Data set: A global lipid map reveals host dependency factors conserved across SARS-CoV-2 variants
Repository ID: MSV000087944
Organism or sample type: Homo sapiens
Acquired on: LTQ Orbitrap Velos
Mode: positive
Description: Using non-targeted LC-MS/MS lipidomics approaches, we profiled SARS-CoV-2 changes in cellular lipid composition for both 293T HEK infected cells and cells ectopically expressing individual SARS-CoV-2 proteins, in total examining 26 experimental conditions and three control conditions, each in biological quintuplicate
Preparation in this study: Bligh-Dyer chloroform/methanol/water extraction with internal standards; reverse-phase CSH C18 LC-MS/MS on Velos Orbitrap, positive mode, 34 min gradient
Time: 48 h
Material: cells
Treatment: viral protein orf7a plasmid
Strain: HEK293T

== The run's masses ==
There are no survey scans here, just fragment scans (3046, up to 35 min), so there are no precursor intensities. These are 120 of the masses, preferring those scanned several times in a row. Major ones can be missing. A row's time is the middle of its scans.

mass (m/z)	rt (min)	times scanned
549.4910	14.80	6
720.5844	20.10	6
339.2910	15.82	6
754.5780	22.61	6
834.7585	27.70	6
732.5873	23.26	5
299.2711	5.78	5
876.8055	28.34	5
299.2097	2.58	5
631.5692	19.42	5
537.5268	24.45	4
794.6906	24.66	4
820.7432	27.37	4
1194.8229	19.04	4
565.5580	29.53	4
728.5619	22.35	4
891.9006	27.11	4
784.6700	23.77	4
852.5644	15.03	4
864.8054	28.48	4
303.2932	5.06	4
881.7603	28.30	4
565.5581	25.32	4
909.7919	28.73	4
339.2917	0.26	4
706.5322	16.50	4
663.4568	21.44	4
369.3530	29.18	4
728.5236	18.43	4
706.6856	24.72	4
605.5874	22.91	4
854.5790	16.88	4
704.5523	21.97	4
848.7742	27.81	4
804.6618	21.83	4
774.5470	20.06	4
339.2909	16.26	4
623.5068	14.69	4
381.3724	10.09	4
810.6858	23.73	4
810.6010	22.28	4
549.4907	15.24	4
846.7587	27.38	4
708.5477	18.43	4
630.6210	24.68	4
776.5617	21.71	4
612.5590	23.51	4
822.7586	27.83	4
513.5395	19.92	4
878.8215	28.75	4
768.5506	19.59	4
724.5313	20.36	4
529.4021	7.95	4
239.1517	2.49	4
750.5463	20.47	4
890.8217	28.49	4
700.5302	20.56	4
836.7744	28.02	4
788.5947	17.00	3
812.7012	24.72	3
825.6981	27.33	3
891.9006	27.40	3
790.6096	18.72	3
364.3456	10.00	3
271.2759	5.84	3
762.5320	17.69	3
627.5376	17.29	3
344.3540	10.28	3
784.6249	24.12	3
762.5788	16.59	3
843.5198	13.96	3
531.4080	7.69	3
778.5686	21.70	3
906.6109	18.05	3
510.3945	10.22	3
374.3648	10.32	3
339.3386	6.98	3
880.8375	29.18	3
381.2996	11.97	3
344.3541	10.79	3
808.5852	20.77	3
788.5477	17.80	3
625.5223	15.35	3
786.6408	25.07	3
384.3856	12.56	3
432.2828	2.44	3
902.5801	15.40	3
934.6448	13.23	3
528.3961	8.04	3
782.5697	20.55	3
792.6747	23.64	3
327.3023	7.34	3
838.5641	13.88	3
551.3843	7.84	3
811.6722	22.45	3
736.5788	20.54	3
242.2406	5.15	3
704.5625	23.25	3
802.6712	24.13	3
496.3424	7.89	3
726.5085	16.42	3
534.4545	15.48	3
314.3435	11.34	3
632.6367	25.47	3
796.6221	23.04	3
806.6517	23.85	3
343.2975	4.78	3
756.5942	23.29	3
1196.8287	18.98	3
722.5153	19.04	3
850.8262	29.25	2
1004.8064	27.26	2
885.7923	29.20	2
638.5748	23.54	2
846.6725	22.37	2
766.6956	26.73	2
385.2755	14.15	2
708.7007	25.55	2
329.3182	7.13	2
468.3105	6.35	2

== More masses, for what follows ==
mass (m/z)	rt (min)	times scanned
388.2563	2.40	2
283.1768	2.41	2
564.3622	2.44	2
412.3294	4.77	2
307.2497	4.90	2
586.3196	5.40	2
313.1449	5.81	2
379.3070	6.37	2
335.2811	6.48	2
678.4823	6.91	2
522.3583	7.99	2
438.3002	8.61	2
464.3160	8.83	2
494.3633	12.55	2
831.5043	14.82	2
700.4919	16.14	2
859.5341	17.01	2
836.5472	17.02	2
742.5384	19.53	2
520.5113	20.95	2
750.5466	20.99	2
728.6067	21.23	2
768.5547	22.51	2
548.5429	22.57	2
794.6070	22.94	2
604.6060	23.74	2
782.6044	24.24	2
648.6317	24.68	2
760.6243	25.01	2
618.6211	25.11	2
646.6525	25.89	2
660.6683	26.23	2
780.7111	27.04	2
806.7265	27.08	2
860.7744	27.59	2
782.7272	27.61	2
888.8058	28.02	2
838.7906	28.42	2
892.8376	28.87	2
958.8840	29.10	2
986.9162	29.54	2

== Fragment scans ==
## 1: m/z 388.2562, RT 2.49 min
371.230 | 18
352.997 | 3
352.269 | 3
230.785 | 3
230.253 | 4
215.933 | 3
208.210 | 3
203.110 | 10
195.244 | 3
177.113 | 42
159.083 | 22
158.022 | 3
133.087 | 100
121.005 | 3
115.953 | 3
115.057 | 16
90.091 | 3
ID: [M+NH4]+ of C16H34O9, probably Octaethylene glycol, OCCOCCOCCOCCOCCOCCOCCOCCO. This scan alone may not settle the call.
Annotated peaks:
133.087: C6H13O3+ from *CCOCCOCCO
177.113: C8H17O4+ from *CCOCCOCCOCCO
371.230: C16H35O9+ (loss of NH3)
Possible structures for C16H34O9 [M+NH4]+ (probability):
Octaethylene glycol, OCCOCCOCCOCCOCCOCCOCCOCCO, p=0.72
something else, p=0.28

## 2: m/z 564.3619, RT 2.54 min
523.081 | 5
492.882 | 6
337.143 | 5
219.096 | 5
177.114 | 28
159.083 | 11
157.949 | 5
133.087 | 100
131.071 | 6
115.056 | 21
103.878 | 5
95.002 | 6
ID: [M+NH4]+ of C24H50O13, probably dodecaethylene glycol, OCCOCCOCCOCCOCCOCCOCCOCCOCCOCCOCCOCCO.
Annotated peaks:
131.071: C6H11O3+
133.087: C6H13O3+ from *CCOCCOCCO
177.114: C8H17O4+ from *CCOCCOCCOCCO
Possible structures for C24H50O13 [M+NH4]+ (probability):
dodecaethylene glycol, OCCOCCOCCOCCOCCOCCOCCOCCOCCOCCOCCOCCO, p=0.73
something else, p=0.27

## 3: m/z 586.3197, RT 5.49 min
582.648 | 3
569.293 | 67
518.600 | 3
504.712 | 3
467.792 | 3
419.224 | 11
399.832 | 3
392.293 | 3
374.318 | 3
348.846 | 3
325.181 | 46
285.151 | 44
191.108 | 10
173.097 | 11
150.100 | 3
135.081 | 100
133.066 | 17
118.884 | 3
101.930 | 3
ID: Tentatively CC(C)(c1ccc(O)cc1)c1ccc(OCC(O)COc2ccc(C(C)(C)c3ccc(OCC4CO4)cc3)cc2)cc1 or a related isomer (C36H40O6, [M+NH4]+). Class: Benzene and substituted derivatives.
Annotated peaks:
133.066: C9H9O+
135.081: C9H11O+
173.097: C12H13O+
191.108: C12H15O2+
285.151: C18H21O3+
325.181: C21H25O3+
419.224: C27H31O4+ (loss of C9H13NO2)
569.293: C36H41O6+ (loss of NH3)
Possible structures for C36H40O6 [M+NH4]+ (probability):
CC(C)(c1ccc(O)cc1)c1ccc(OCC(O)COc2ccc(C(C)(C)c3ccc(OCC4CO4)cc3)cc2)cc1, p=0.39
CC1(C)c2ccc(cc2)OCC(O)COc2ccc(cc2)C(C)(C)c2ccc(cc2)OCC(O)COc2ccc1cc2, p=0.32
something else, p=0.29

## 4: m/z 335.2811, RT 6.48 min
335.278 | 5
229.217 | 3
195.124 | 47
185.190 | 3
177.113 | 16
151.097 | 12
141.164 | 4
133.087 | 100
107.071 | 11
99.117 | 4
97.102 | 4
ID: Tentatively 2-[2-[2-(2-decoxyethoxy)ethoxy]ethoxy]ethanol, CCCCCCCCCCOCCOCCOCCOCCO or a related isomer (C18H38O5, [M+H]+). Class: Organooxygen compounds.
Annotated peaks:
97.102: C7H13+
107.071: C4H11O3+
151.097: C6H15O4+ (loss of C12H24O)
195.124: C8H19O5+ (loss of C10H20)
335.278: C18H39O5+ precursor

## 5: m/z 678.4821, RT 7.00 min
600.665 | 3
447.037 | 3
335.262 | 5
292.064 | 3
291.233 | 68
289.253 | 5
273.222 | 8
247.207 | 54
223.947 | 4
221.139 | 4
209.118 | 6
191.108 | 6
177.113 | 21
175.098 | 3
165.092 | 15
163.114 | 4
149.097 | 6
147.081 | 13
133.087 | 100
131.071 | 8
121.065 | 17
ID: Tentatively CCCCCCCCCc1ccc(OCCOCCOCCOCCOCCOCCOCCOCCOCCOCCO)cc1 or a related isomer (C35H64O11, [M+NH4]+). Class: Phenol ethers.
Annotated peaks:
121.065: C8H9O+
131.071: C6H11O3+
133.087: C6H13O3+
147.081: C10H11O+
149.097: C10H13O+
165.092: C10H13O2+
177.113: C8H17O4+
191.108: C12H15O2+
209.118: C12H17O3+
247.207: C17H27O+
291.233: C19H31O2+
Possible structures for C35H64O11 [M+NH4]+ (probability):
CCCCCCCCCc1ccc(OCCOCCOCCOCCOCCOCCOCCOCCOCCOCCO)cc1, p=0.34
CC(C)CC(C)CC(C)c1ccc(OCCOCCOCCOCCOCCOCCOCCOCCOCCOCCO)cc1, p=0.06
CCC(C)CCC(CC)c1ccc(OCCOCCOCCOCCOCCOCCOCCOCCOCCOCCO)cc1, p=0.06
CCCCCCC(C)(C)c1ccc(OCCOCCOCCOCCOCCOCCOCCOCCOCCOCCO)cc1, p=0.04
CC(C)CCCCCCc1ccc(OCCOCCOCCOCCOCCOCCOCCOCCOCCOCCO)cc1, p=0.03
something else, p=0.47

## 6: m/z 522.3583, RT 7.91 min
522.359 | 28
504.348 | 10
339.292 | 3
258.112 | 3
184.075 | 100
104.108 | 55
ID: Fragments are those of a lysophosphatidylcholine. Mass fits LPC 18:1, C26H52NO7P, as [M+H]+. Double-bond position and branching are not determined.
Annotated peaks:
104.108: C5H14NO+
184.075: C5H15NO4P+
504.348: C26H51NO6P+ (loss of H2O)
522.359: C26H53NO7P+ precursor

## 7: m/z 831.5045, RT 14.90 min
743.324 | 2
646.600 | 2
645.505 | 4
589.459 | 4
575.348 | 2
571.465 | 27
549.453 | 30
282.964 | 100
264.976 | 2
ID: Probably PI 32:1, C41H77O13P, as [M+Na]+. This scan alone may not settle the call.
Annotated peaks:
589.459: C31H67NaO6P+

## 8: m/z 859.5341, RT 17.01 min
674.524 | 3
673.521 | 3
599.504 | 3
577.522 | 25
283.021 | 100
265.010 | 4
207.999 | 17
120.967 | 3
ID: Lipid PI 34:1 (C43H81O13P, [M+Na]+); chains and positions are not fixed.
Annotated peaks:
283.021: C6H13NaO9P+
577.522: C37H69O4+

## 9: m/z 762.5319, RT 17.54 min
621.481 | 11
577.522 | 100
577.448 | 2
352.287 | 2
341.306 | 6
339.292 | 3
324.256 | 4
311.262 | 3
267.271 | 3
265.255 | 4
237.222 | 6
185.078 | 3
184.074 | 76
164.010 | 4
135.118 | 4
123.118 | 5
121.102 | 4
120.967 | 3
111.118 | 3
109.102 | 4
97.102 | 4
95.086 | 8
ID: Level 3: PS 34:1 | C40H76NO10P | [M+H]+.
Annotated peaks:
95.086: C7H11+
109.102: C8H13+
123.118: C9H15+
237.222: C16H29O+
341.306: C21H41O3+
577.522: C37H69O4+ (loss of C3H8NO6P)

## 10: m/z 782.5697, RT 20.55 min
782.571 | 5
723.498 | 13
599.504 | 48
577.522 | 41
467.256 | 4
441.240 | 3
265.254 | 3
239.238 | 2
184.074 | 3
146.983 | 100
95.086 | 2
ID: Lipid PC 34:1 (C42H82NO8P, [M+Na]+); chains and positions are not fixed.
Annotated peaks:
146.983: C2H5NaO4P+
577.522: C37H69O4+
723.498: C39H73NaO8P+ (loss of C3H9N)
782.571: C42H82NNaO8P+ precursor

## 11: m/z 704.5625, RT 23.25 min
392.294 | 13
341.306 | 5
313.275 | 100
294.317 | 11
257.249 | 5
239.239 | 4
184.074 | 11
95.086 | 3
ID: PE O-34:1, C39H78NO7P, [M+H]+ (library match).
Annotated peaks:
95.086: C7H11+
184.074: C5H15NO4P+
239.239: C16H31O+
257.249: C16H33O2+
294.317: C20H40N+
313.275: C19H37O3+
341.306: C21H41O3+
392.294: C20H43NO4P+

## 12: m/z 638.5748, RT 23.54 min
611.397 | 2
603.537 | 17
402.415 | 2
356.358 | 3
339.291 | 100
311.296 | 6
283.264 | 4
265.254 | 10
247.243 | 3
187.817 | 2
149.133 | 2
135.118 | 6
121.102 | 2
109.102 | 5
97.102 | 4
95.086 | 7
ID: Fragments are those of a diacylglycerol. Mass fits DG 18:1_18:1, C39H72O5, as [M+NH4]+. Chain lengths come from the fragments; sn-positions and double-bond positions are open.
Annotated peaks:
95.086: C7H11+
109.102: C8H13+
135.118: C10H15+
265.254: C18H33O+
283.264: C18H35O2+
311.296: C20H39O2+
339.291: C21H39O3+
603.537: C39H71O4+ (loss of H2O + NH3)

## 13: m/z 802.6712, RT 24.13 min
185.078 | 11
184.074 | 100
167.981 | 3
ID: Level 3: PC O-38:1 | C46H92NO7P | [M+H]+. Sum composition; the individual chains are not resolved.
Annotated peaks:
184.074: C5H15NO4P+

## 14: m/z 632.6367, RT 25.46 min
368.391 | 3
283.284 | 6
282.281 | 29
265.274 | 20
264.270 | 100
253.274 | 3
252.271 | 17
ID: The fragments point to ceramide: Cer 18:1;O2/24:0, C42H83NO3, [M+H-H2O]+. Double-bond positions are not determined.
Annotated peaks:
252.271: C17H34N+
264.270: C18H34N+
282.281: C18H36NO+

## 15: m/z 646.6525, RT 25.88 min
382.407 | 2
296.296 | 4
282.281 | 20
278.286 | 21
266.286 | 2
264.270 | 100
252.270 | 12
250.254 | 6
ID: Level 3: Cer 18:1;O2/25:0 | C43H85NO3 | [M+H-H2O]+. Double-bond positions are not determined.
Annotated peaks:
250.254: C17H32N+
252.270: C17H34N+
264.270: C18H34N+
278.286: C19H36N+
282.281: C18H36NO+
296.296: C19H38NO+

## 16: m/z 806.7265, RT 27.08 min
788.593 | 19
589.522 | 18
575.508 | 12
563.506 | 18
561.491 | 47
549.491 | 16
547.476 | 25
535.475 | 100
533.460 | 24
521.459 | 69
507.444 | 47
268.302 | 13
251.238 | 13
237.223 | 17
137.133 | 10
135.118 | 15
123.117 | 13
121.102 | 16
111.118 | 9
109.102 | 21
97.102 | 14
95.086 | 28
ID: [M+NH4]+ of TG 47:2, C50H92O6 (rule-based lipid annotation).
Annotated peaks:
95.086: C7H11+
97.102: C7H13+
109.102: C8H13+
111.118: C8H15+
121.102: C9H13+
123.117: C9H15+
135.118: C10H15+
137.133: C10H17+
237.223: C16H29O+
251.238: C17H31O+
268.302: C18H38N+
507.444: C32H59O4+
521.459: C33H61O4+
533.460: C34H61O4+
535.475: C34H63O4+
547.476: C35H63O4+
549.491: C35H65O4+
561.491: C36H65O4+
563.506: C36H67O4+
575.508: C37H67O4+
589.522: C38H69O4+

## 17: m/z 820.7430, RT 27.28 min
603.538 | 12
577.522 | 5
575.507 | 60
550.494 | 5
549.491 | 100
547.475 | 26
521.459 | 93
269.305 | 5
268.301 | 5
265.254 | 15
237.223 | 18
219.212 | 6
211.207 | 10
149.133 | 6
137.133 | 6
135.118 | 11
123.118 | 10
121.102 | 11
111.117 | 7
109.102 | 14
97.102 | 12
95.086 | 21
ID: [M+NH4]+ of TG 48:2, C51H94O6 (rule-based lipid annotation).
Annotated peaks:
95.086: C7H11+
97.102: C7H13+
109.102: C8H13+
111.117: C8H15+
121.102: C9H13+
123.118: C9H15+
135.118: C10H15+
137.133: C10H17+
149.133: C11H17+
211.207: C14H27O+
219.212: C16H27+
237.223: C16H29O+
265.254: C18H33O+
268.301: C18H38N+
521.459: C33H61O4+
547.475: C35H63O4+
549.491: C35H65O4+
575.507: C37H67O4+
577.522: C37H69O4+
603.538: C39H71O4+

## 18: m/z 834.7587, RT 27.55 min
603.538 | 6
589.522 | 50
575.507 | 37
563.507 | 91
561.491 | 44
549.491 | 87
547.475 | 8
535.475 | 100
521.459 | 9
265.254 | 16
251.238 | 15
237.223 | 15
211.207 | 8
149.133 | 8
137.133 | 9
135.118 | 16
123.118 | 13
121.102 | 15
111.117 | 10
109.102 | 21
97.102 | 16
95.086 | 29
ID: Lipid: TG 49:2 (C52H96O6, [M+NH4]+). Only the total of carbons and double bonds is known.
Annotated peaks:
95.086: C7H11+
97.102: C7H13+
109.102: C8H13+
111.117: C8H15+
121.102: C9H13+
123.118: C9H15+
135.118: C10H15+
137.133: C10H17+
149.133: C11H17+
211.207: C14H27O+
237.223: C16H29O+
251.238: C17H31O+
265.254: C18H33O+
521.459: C33H61O4+
535.475: C34H63O4+
547.475: C35H63O4+
549.491: C35H65O4+
561.491: C36H65O4+
563.507: C36H67O4+
575.507: C37H67O4+
589.522: C38H69O4+
603.538: C39H71O4+

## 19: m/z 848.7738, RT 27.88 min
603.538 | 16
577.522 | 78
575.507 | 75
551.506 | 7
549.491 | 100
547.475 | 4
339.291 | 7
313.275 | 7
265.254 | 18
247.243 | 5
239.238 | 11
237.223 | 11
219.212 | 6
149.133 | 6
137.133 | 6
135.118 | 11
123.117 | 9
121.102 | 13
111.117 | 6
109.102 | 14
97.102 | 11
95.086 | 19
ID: Lipid: TG 50:2 (C53H98O6, [M+NH4]+). Only the total of carbons and double bonds is known.
Annotated peaks:
95.086: C7H11+
97.102: C7H13+
109.102: C8H13+
111.117: C8H15+
121.102: C9H13+
123.117: C9H15+
135.118: C10H15+
137.133: C10H17+
149.133: C11H17+
219.212: C16H27+
237.223: C16H29O+
239.238: C16H31O+
247.243: C18H31+
265.254: C18H33O+
313.275: C19H37O3+
339.291: C21H39O3+
547.475: C35H63O4+
549.491: C35H65O4+
551.506: C35H67O4+
575.507: C37H67O4+
577.522: C37H69O4+
603.538: C39H71O4+

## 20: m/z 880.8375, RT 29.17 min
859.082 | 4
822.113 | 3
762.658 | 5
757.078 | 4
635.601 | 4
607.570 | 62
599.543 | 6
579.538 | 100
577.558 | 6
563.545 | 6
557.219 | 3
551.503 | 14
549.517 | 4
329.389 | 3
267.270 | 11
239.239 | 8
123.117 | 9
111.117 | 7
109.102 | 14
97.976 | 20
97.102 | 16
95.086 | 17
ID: triacylglycerol; TG 52:0; C55H106O6; [M+NH4]+. Only the total of carbons and double bonds is known.
Annotated peaks:
95.086: C7H11+
97.102: C7H13+
109.102: C8H13+
111.117: C8H15+
123.117: C9H15+
239.239: C16H31O+
267.270: C18H35O+
577.558: C38H73O3+
579.538: C37H71O4+
607.570: C39H75O4+

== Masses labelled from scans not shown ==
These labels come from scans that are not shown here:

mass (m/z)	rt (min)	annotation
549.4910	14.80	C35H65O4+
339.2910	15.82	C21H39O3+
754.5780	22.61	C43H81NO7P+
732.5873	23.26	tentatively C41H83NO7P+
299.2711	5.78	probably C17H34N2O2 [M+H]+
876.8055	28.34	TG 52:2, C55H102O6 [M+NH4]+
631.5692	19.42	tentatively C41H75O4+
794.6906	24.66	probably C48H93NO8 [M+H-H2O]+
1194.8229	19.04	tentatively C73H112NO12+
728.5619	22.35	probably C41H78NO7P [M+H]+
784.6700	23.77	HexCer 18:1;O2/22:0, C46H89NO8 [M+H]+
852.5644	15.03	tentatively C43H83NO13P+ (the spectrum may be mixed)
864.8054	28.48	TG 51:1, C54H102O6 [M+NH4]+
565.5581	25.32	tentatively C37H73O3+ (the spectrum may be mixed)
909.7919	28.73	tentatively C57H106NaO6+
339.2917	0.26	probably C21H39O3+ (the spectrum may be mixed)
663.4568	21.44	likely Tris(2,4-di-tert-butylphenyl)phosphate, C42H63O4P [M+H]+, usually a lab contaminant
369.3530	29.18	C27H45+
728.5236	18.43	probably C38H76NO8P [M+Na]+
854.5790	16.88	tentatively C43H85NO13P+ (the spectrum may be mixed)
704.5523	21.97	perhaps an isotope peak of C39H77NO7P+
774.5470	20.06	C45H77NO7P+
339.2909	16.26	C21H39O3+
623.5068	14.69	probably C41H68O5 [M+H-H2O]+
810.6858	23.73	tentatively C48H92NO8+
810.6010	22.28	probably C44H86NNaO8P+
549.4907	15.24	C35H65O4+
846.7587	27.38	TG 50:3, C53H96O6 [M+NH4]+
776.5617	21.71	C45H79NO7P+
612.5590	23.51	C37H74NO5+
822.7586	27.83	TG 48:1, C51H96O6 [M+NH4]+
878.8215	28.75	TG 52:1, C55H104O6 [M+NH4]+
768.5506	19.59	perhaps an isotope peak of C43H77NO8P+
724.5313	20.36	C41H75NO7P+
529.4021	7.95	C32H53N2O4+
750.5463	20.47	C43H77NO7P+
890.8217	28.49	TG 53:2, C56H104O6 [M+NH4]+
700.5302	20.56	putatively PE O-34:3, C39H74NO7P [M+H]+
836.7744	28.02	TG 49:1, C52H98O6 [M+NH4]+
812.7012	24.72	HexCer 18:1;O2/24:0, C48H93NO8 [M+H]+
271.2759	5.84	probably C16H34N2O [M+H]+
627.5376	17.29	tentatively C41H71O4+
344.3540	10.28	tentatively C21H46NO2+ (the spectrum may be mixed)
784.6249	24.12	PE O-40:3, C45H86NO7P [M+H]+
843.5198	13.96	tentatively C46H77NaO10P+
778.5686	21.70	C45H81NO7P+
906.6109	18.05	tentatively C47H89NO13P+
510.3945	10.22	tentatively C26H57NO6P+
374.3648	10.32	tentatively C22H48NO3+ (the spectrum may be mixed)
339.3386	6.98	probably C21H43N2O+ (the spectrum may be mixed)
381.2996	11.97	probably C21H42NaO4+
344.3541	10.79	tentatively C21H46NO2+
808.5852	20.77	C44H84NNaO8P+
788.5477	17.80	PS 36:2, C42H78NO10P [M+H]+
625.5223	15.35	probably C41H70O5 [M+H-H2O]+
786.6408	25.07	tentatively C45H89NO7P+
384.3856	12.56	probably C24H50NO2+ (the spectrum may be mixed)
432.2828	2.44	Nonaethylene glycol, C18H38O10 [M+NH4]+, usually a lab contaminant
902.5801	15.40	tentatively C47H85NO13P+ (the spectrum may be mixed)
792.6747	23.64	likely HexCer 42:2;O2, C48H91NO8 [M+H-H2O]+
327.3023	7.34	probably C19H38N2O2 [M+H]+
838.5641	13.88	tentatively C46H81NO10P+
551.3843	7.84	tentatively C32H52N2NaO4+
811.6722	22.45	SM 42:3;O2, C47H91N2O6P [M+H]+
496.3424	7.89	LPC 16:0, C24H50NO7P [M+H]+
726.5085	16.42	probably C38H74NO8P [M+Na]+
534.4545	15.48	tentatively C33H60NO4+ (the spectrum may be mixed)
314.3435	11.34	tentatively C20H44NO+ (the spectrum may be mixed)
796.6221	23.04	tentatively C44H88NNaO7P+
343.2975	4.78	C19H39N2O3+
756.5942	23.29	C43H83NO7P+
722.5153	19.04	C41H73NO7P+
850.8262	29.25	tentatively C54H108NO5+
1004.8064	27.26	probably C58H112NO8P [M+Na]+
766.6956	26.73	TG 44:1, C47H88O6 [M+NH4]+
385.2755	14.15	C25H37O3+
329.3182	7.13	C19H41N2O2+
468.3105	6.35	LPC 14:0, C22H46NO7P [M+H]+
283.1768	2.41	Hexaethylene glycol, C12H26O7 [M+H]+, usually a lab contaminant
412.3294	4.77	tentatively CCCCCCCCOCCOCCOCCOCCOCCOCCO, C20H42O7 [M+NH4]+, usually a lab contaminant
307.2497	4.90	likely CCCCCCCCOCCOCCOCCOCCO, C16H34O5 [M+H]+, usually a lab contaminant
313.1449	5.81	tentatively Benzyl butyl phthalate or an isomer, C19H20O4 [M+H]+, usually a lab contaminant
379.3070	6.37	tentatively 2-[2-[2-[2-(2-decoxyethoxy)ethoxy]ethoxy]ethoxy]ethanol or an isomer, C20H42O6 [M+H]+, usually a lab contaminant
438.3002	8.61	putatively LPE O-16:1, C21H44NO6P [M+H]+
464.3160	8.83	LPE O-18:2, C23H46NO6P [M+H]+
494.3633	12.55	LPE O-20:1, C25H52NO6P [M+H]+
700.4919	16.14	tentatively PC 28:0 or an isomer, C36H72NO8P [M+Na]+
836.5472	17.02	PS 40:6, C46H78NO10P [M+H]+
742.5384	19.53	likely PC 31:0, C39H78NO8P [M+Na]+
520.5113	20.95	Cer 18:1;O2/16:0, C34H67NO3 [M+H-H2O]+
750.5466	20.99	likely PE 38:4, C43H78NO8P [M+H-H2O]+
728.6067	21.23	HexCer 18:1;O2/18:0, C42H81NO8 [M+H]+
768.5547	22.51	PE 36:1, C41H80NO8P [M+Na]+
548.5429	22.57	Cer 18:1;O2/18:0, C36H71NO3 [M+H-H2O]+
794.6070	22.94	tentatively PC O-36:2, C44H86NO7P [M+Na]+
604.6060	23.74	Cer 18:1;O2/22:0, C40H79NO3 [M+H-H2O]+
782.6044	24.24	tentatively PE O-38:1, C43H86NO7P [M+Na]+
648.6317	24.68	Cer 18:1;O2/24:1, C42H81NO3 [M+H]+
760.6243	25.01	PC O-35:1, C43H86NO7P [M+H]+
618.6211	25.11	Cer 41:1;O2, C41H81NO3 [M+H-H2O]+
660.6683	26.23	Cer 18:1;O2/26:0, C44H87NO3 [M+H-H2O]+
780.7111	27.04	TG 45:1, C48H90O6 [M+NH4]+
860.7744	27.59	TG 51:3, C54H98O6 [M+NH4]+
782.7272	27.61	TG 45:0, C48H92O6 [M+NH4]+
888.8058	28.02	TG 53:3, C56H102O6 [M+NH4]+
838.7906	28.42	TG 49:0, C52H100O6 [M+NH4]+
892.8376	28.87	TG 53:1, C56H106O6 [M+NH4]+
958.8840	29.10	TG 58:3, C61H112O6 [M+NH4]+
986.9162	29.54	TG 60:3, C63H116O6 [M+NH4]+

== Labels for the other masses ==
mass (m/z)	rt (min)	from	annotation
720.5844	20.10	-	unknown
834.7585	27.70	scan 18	TG 49:2, C52H96O6 [M+NH4]+
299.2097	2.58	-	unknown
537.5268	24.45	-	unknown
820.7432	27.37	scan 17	TG 48:2, C51H94O6 [M+NH4]+
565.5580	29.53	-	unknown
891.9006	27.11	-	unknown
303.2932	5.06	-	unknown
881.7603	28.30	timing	probably [M+Na]+ of the molecule that gives 876.8055 (TG 52:2)
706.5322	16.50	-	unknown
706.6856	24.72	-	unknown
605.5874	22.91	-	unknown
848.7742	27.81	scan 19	TG 50:2, C53H98O6 [M+NH4]+
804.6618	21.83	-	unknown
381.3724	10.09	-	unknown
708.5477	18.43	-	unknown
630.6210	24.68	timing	probably [M+H-H2O]+ of the molecule that gives 648.6317 (Cer 18:1;O2/24:1)
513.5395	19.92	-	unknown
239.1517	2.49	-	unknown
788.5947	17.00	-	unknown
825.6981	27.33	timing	probably [M+Na]+ of the molecule that gives 820.7432 (TG 48:2)
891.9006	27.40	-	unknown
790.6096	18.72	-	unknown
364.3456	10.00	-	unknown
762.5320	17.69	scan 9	PS 34:1, C40H76NO10P [M+H]+
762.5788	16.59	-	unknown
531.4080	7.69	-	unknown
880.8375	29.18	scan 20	TG 52:0, C55H106O6 [M+NH4]+
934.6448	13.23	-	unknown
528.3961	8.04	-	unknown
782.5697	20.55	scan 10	PC 34:1, C42H82NO8P [M+Na]+
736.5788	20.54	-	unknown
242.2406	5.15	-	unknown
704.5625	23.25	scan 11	putatively PE O-34:1, C39H78NO7P [M+H]+
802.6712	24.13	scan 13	PC O-38:1, C46H92NO7P [M+H]+
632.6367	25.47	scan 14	Cer 18:1;O2/24:0, C42H83NO3 [M+H-H2O]+
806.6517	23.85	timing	probably [M+Na]+ of the molecule that gives 784.6700 (HexCer 18:1;O2/22:0)
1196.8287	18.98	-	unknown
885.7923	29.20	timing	probably [M+Na]+ of the molecule that gives 880.8375 (TG 52:0)
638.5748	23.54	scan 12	DG 18:1_18:1, C39H72O5 [M+NH4]+
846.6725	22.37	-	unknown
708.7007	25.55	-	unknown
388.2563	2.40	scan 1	likely Octaethylene glycol, C16H34O9 [M+NH4]+, usually a lab contaminant
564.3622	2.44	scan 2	likely dodecaethylene glycol, C24H50O13 [M+NH4]+, usually a lab contaminant
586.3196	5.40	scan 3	tentatively CC(C)(c1ccc(O)cc1)c1ccc(OCC(O)COc2ccc(C(C)(C)c3ccc(OCC4CO4)cc3)cc2)cc1 or an isomer, C36H40O6 [M+NH4]+, usually a lab contaminant
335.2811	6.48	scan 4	tentatively 2-[2-[2-(2-decoxyethoxy)ethoxy]ethoxy]ethanol or an isomer, C18H38O5 [M+H]+, usually a lab contaminant
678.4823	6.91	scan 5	tentatively CCCCCCCCCc1ccc(OCCOCCOCCOCCOCCOCCOCCOCCOCCOCCO)cc1 or an isomer, C35H64O11 [M+NH4]+, usually a lab contaminant
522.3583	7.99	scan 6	LPC 18:1, C26H52NO7P [M+H]+
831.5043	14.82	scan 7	likely PI 32:1, C41H77O13P [M+Na]+
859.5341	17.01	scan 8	PI 34:1, C43H81O13P [M+Na]+
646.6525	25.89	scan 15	Cer 18:1;O2/25:0, C43H85NO3 [M+H-H2O]+
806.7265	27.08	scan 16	TG 47:2, C50H92O6 [M+NH4]+

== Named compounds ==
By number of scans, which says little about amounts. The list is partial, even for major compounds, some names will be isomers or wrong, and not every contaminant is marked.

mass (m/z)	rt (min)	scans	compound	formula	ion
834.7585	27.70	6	TG 49:2	C52H96O6	[M+NH4]+
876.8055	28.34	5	TG 52:2	C55H102O6	[M+NH4]+
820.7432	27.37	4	TG 48:2	C51H94O6	[M+NH4]+
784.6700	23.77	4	HexCer 18:1;O2/22:0	C46H89NO8	[M+H]+
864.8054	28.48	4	TG 51:1	C54H102O6	[M+NH4]+
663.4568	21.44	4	likely Tris(2,4-di-tert-butylphenyl)phosphate, usually a lab contaminant	C42H63O4P	[M+H]+
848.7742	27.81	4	TG 50:2	C53H98O6	[M+NH4]+
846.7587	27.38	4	TG 50:3	C53H96O6	[M+NH4]+
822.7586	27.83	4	TG 48:1	C51H96O6	[M+NH4]+
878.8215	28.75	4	TG 52:1	C55H104O6	[M+NH4]+
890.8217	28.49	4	TG 53:2	C56H104O6	[M+NH4]+
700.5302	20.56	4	putatively PE O-34:3	C39H74NO7P	[M+H]+
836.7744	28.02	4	TG 49:1	C52H98O6	[M+NH4]+
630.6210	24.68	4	Cer 18:1;O2/24:1	C42H81NO3	probably [M+H-H2O]+
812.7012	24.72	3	HexCer 18:1;O2/24:0	C48H93NO8	[M+H]+
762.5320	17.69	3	PS 34:1	C40H76NO10P	[M+H]+
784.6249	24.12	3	PE O-40:3	C45H86NO7P	[M+H]+
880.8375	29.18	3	TG 52:0	C55H106O6	[M+NH4]+
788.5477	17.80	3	PS 36:2	C42H78NO10P	[M+H]+
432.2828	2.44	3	Nonaethylene glycol, usually a lab contaminant	C18H38O10	[M+NH4]+
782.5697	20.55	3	PC 34:1	C42H82NO8P	[M+Na]+
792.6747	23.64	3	likely HexCer 42:2;O2	C48H91NO8	[M+H-H2O]+
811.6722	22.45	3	SM 42:3;O2	C47H91N2O6P	[M+H]+
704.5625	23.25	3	putatively PE O-34:1	C39H78NO7P	[M+H]+
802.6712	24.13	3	PC O-38:1	C46H92NO7P	[M+H]+
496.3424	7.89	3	LPC 16:0	C24H50NO7P	[M+H]+
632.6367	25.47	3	Cer 18:1;O2/24:0	C42H83NO3	[M+H-H2O]+
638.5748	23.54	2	DG 18:1_18:1	C39H72O5	[M+NH4]+
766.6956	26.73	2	TG 44:1	C47H88O6	[M+NH4]+
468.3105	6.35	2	LPC 14:0	C22H46NO7P	[M+H]+
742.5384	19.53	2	likely PC 31:0	C39H78NO8P	[M+Na]+
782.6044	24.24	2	tentatively PE O-38:1	C43H86NO7P	[M+Na]+
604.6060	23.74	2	Cer 18:1;O2/22:0	C40H79NO3	[M+H-H2O]+
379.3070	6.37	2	tentatively 2-[2-[2-[2-(2-decoxyethoxy)ethoxy]ethoxy]ethoxy]ethanol or an isomer, usually a lab contaminant	C20H42O6	[M+H]+
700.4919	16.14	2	tentatively PC 28:0 or an isomer	C36H72NO8P	[M+Na]+
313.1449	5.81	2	tentatively Benzyl butyl phthalate or an isomer, usually a lab contaminant	C19H20O4	[M+H]+
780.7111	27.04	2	TG 45:1	C48H90O6	[M+NH4]+
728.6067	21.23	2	HexCer 18:1;O2/18:0	C42H81NO8	[M+H]+
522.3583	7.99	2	LPC 18:1	C26H52NO7P	[M+H]+
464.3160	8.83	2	LPE O-18:2	C23H46NO6P	[M+H]+
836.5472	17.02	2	PS 40:6	C46H78NO10P	[M+H]+
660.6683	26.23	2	Cer 18:1;O2/26:0	C44H87NO3	[M+H-H2O]+
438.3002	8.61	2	putatively LPE O-16:1	C21H44NO6P	[M+H]+
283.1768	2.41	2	Hexaethylene glycol, usually a lab contaminant	C12H26O7	[M+H]+
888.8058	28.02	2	TG 53:3	C56H102O6	[M+NH4]+
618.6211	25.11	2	Cer 41:1;O2	C41H81NO3	[M+H-H2O]+
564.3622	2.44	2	likely dodecaethylene glycol, usually a lab contaminant	C24H50O13	[M+NH4]+
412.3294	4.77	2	tentatively CCCCCCCCOCCOCCOCCOCCOCCOCCO, usually a lab contaminant	C20H42O7	[M+NH4]+
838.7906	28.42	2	TG 49:0	C52H100O6	[M+NH4]+
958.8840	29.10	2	TG 58:3	C61H112O6	[M+NH4]+
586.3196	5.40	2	tentatively CC(C)(c1ccc(O)cc1)c1ccc(OCC(O)COc2ccc(C(C)(C)c3ccc(OCC4CO4)cc3)cc2)cc1 or an isomer, usually a lab contaminant	C36H40O6	[M+NH4]+
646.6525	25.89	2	Cer 18:1;O2/25:0	C43H85NO3	[M+H-H2O]+
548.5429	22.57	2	Cer 18:1;O2/18:0	C36H71NO3	[M+H-H2O]+
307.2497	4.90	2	likely CCCCCCCCOCCOCCOCCOCCO, usually a lab contaminant	C16H34O5	[M+H]+
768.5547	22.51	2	PE 36:1	C41H80NO8P	[M+Na]+
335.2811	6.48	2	tentatively 2-[2-[2-(2-decoxyethoxy)ethoxy]ethoxy]ethanol or an isomer, usually a lab contaminant	C18H38O5	[M+H]+
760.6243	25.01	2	PC O-35:1	C43H86NO7P	[M+H]+
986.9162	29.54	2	TG 60:3	C63H116O6	[M+NH4]+
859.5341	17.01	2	PI 34:1	C43H81O13P	[M+Na]+
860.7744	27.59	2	TG 51:3	C54H98O6	[M+NH4]+
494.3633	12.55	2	LPE O-20:1	C25H52NO6P	[M+H]+
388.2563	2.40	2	likely Octaethylene glycol, usually a lab contaminant	C16H34O9	[M+NH4]+
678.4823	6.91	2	tentatively CCCCCCCCCc1ccc(OCCOCCOCCOCCOCCOCCOCCOCCOCCOCCO)cc1 or an isomer, usually a lab contaminant	C35H64O11	[M+NH4]+
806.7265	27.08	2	TG 47:2	C50H92O6	[M+NH4]+
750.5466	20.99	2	likely PE 38:4	C43H78NO8P	[M+H-H2O]+
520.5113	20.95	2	Cer 18:1;O2/16:0	C34H67NO3	[M+H-H2O]+
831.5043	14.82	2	likely PI 32:1	C41H77O13P	[M+Na]+
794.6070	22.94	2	tentatively PC O-36:2	C44H86NO7P	[M+Na]+
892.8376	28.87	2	TG 53:1	C56H106O6	[M+NH4]+
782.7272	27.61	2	TG 45:0	C48H92O6	[M+NH4]+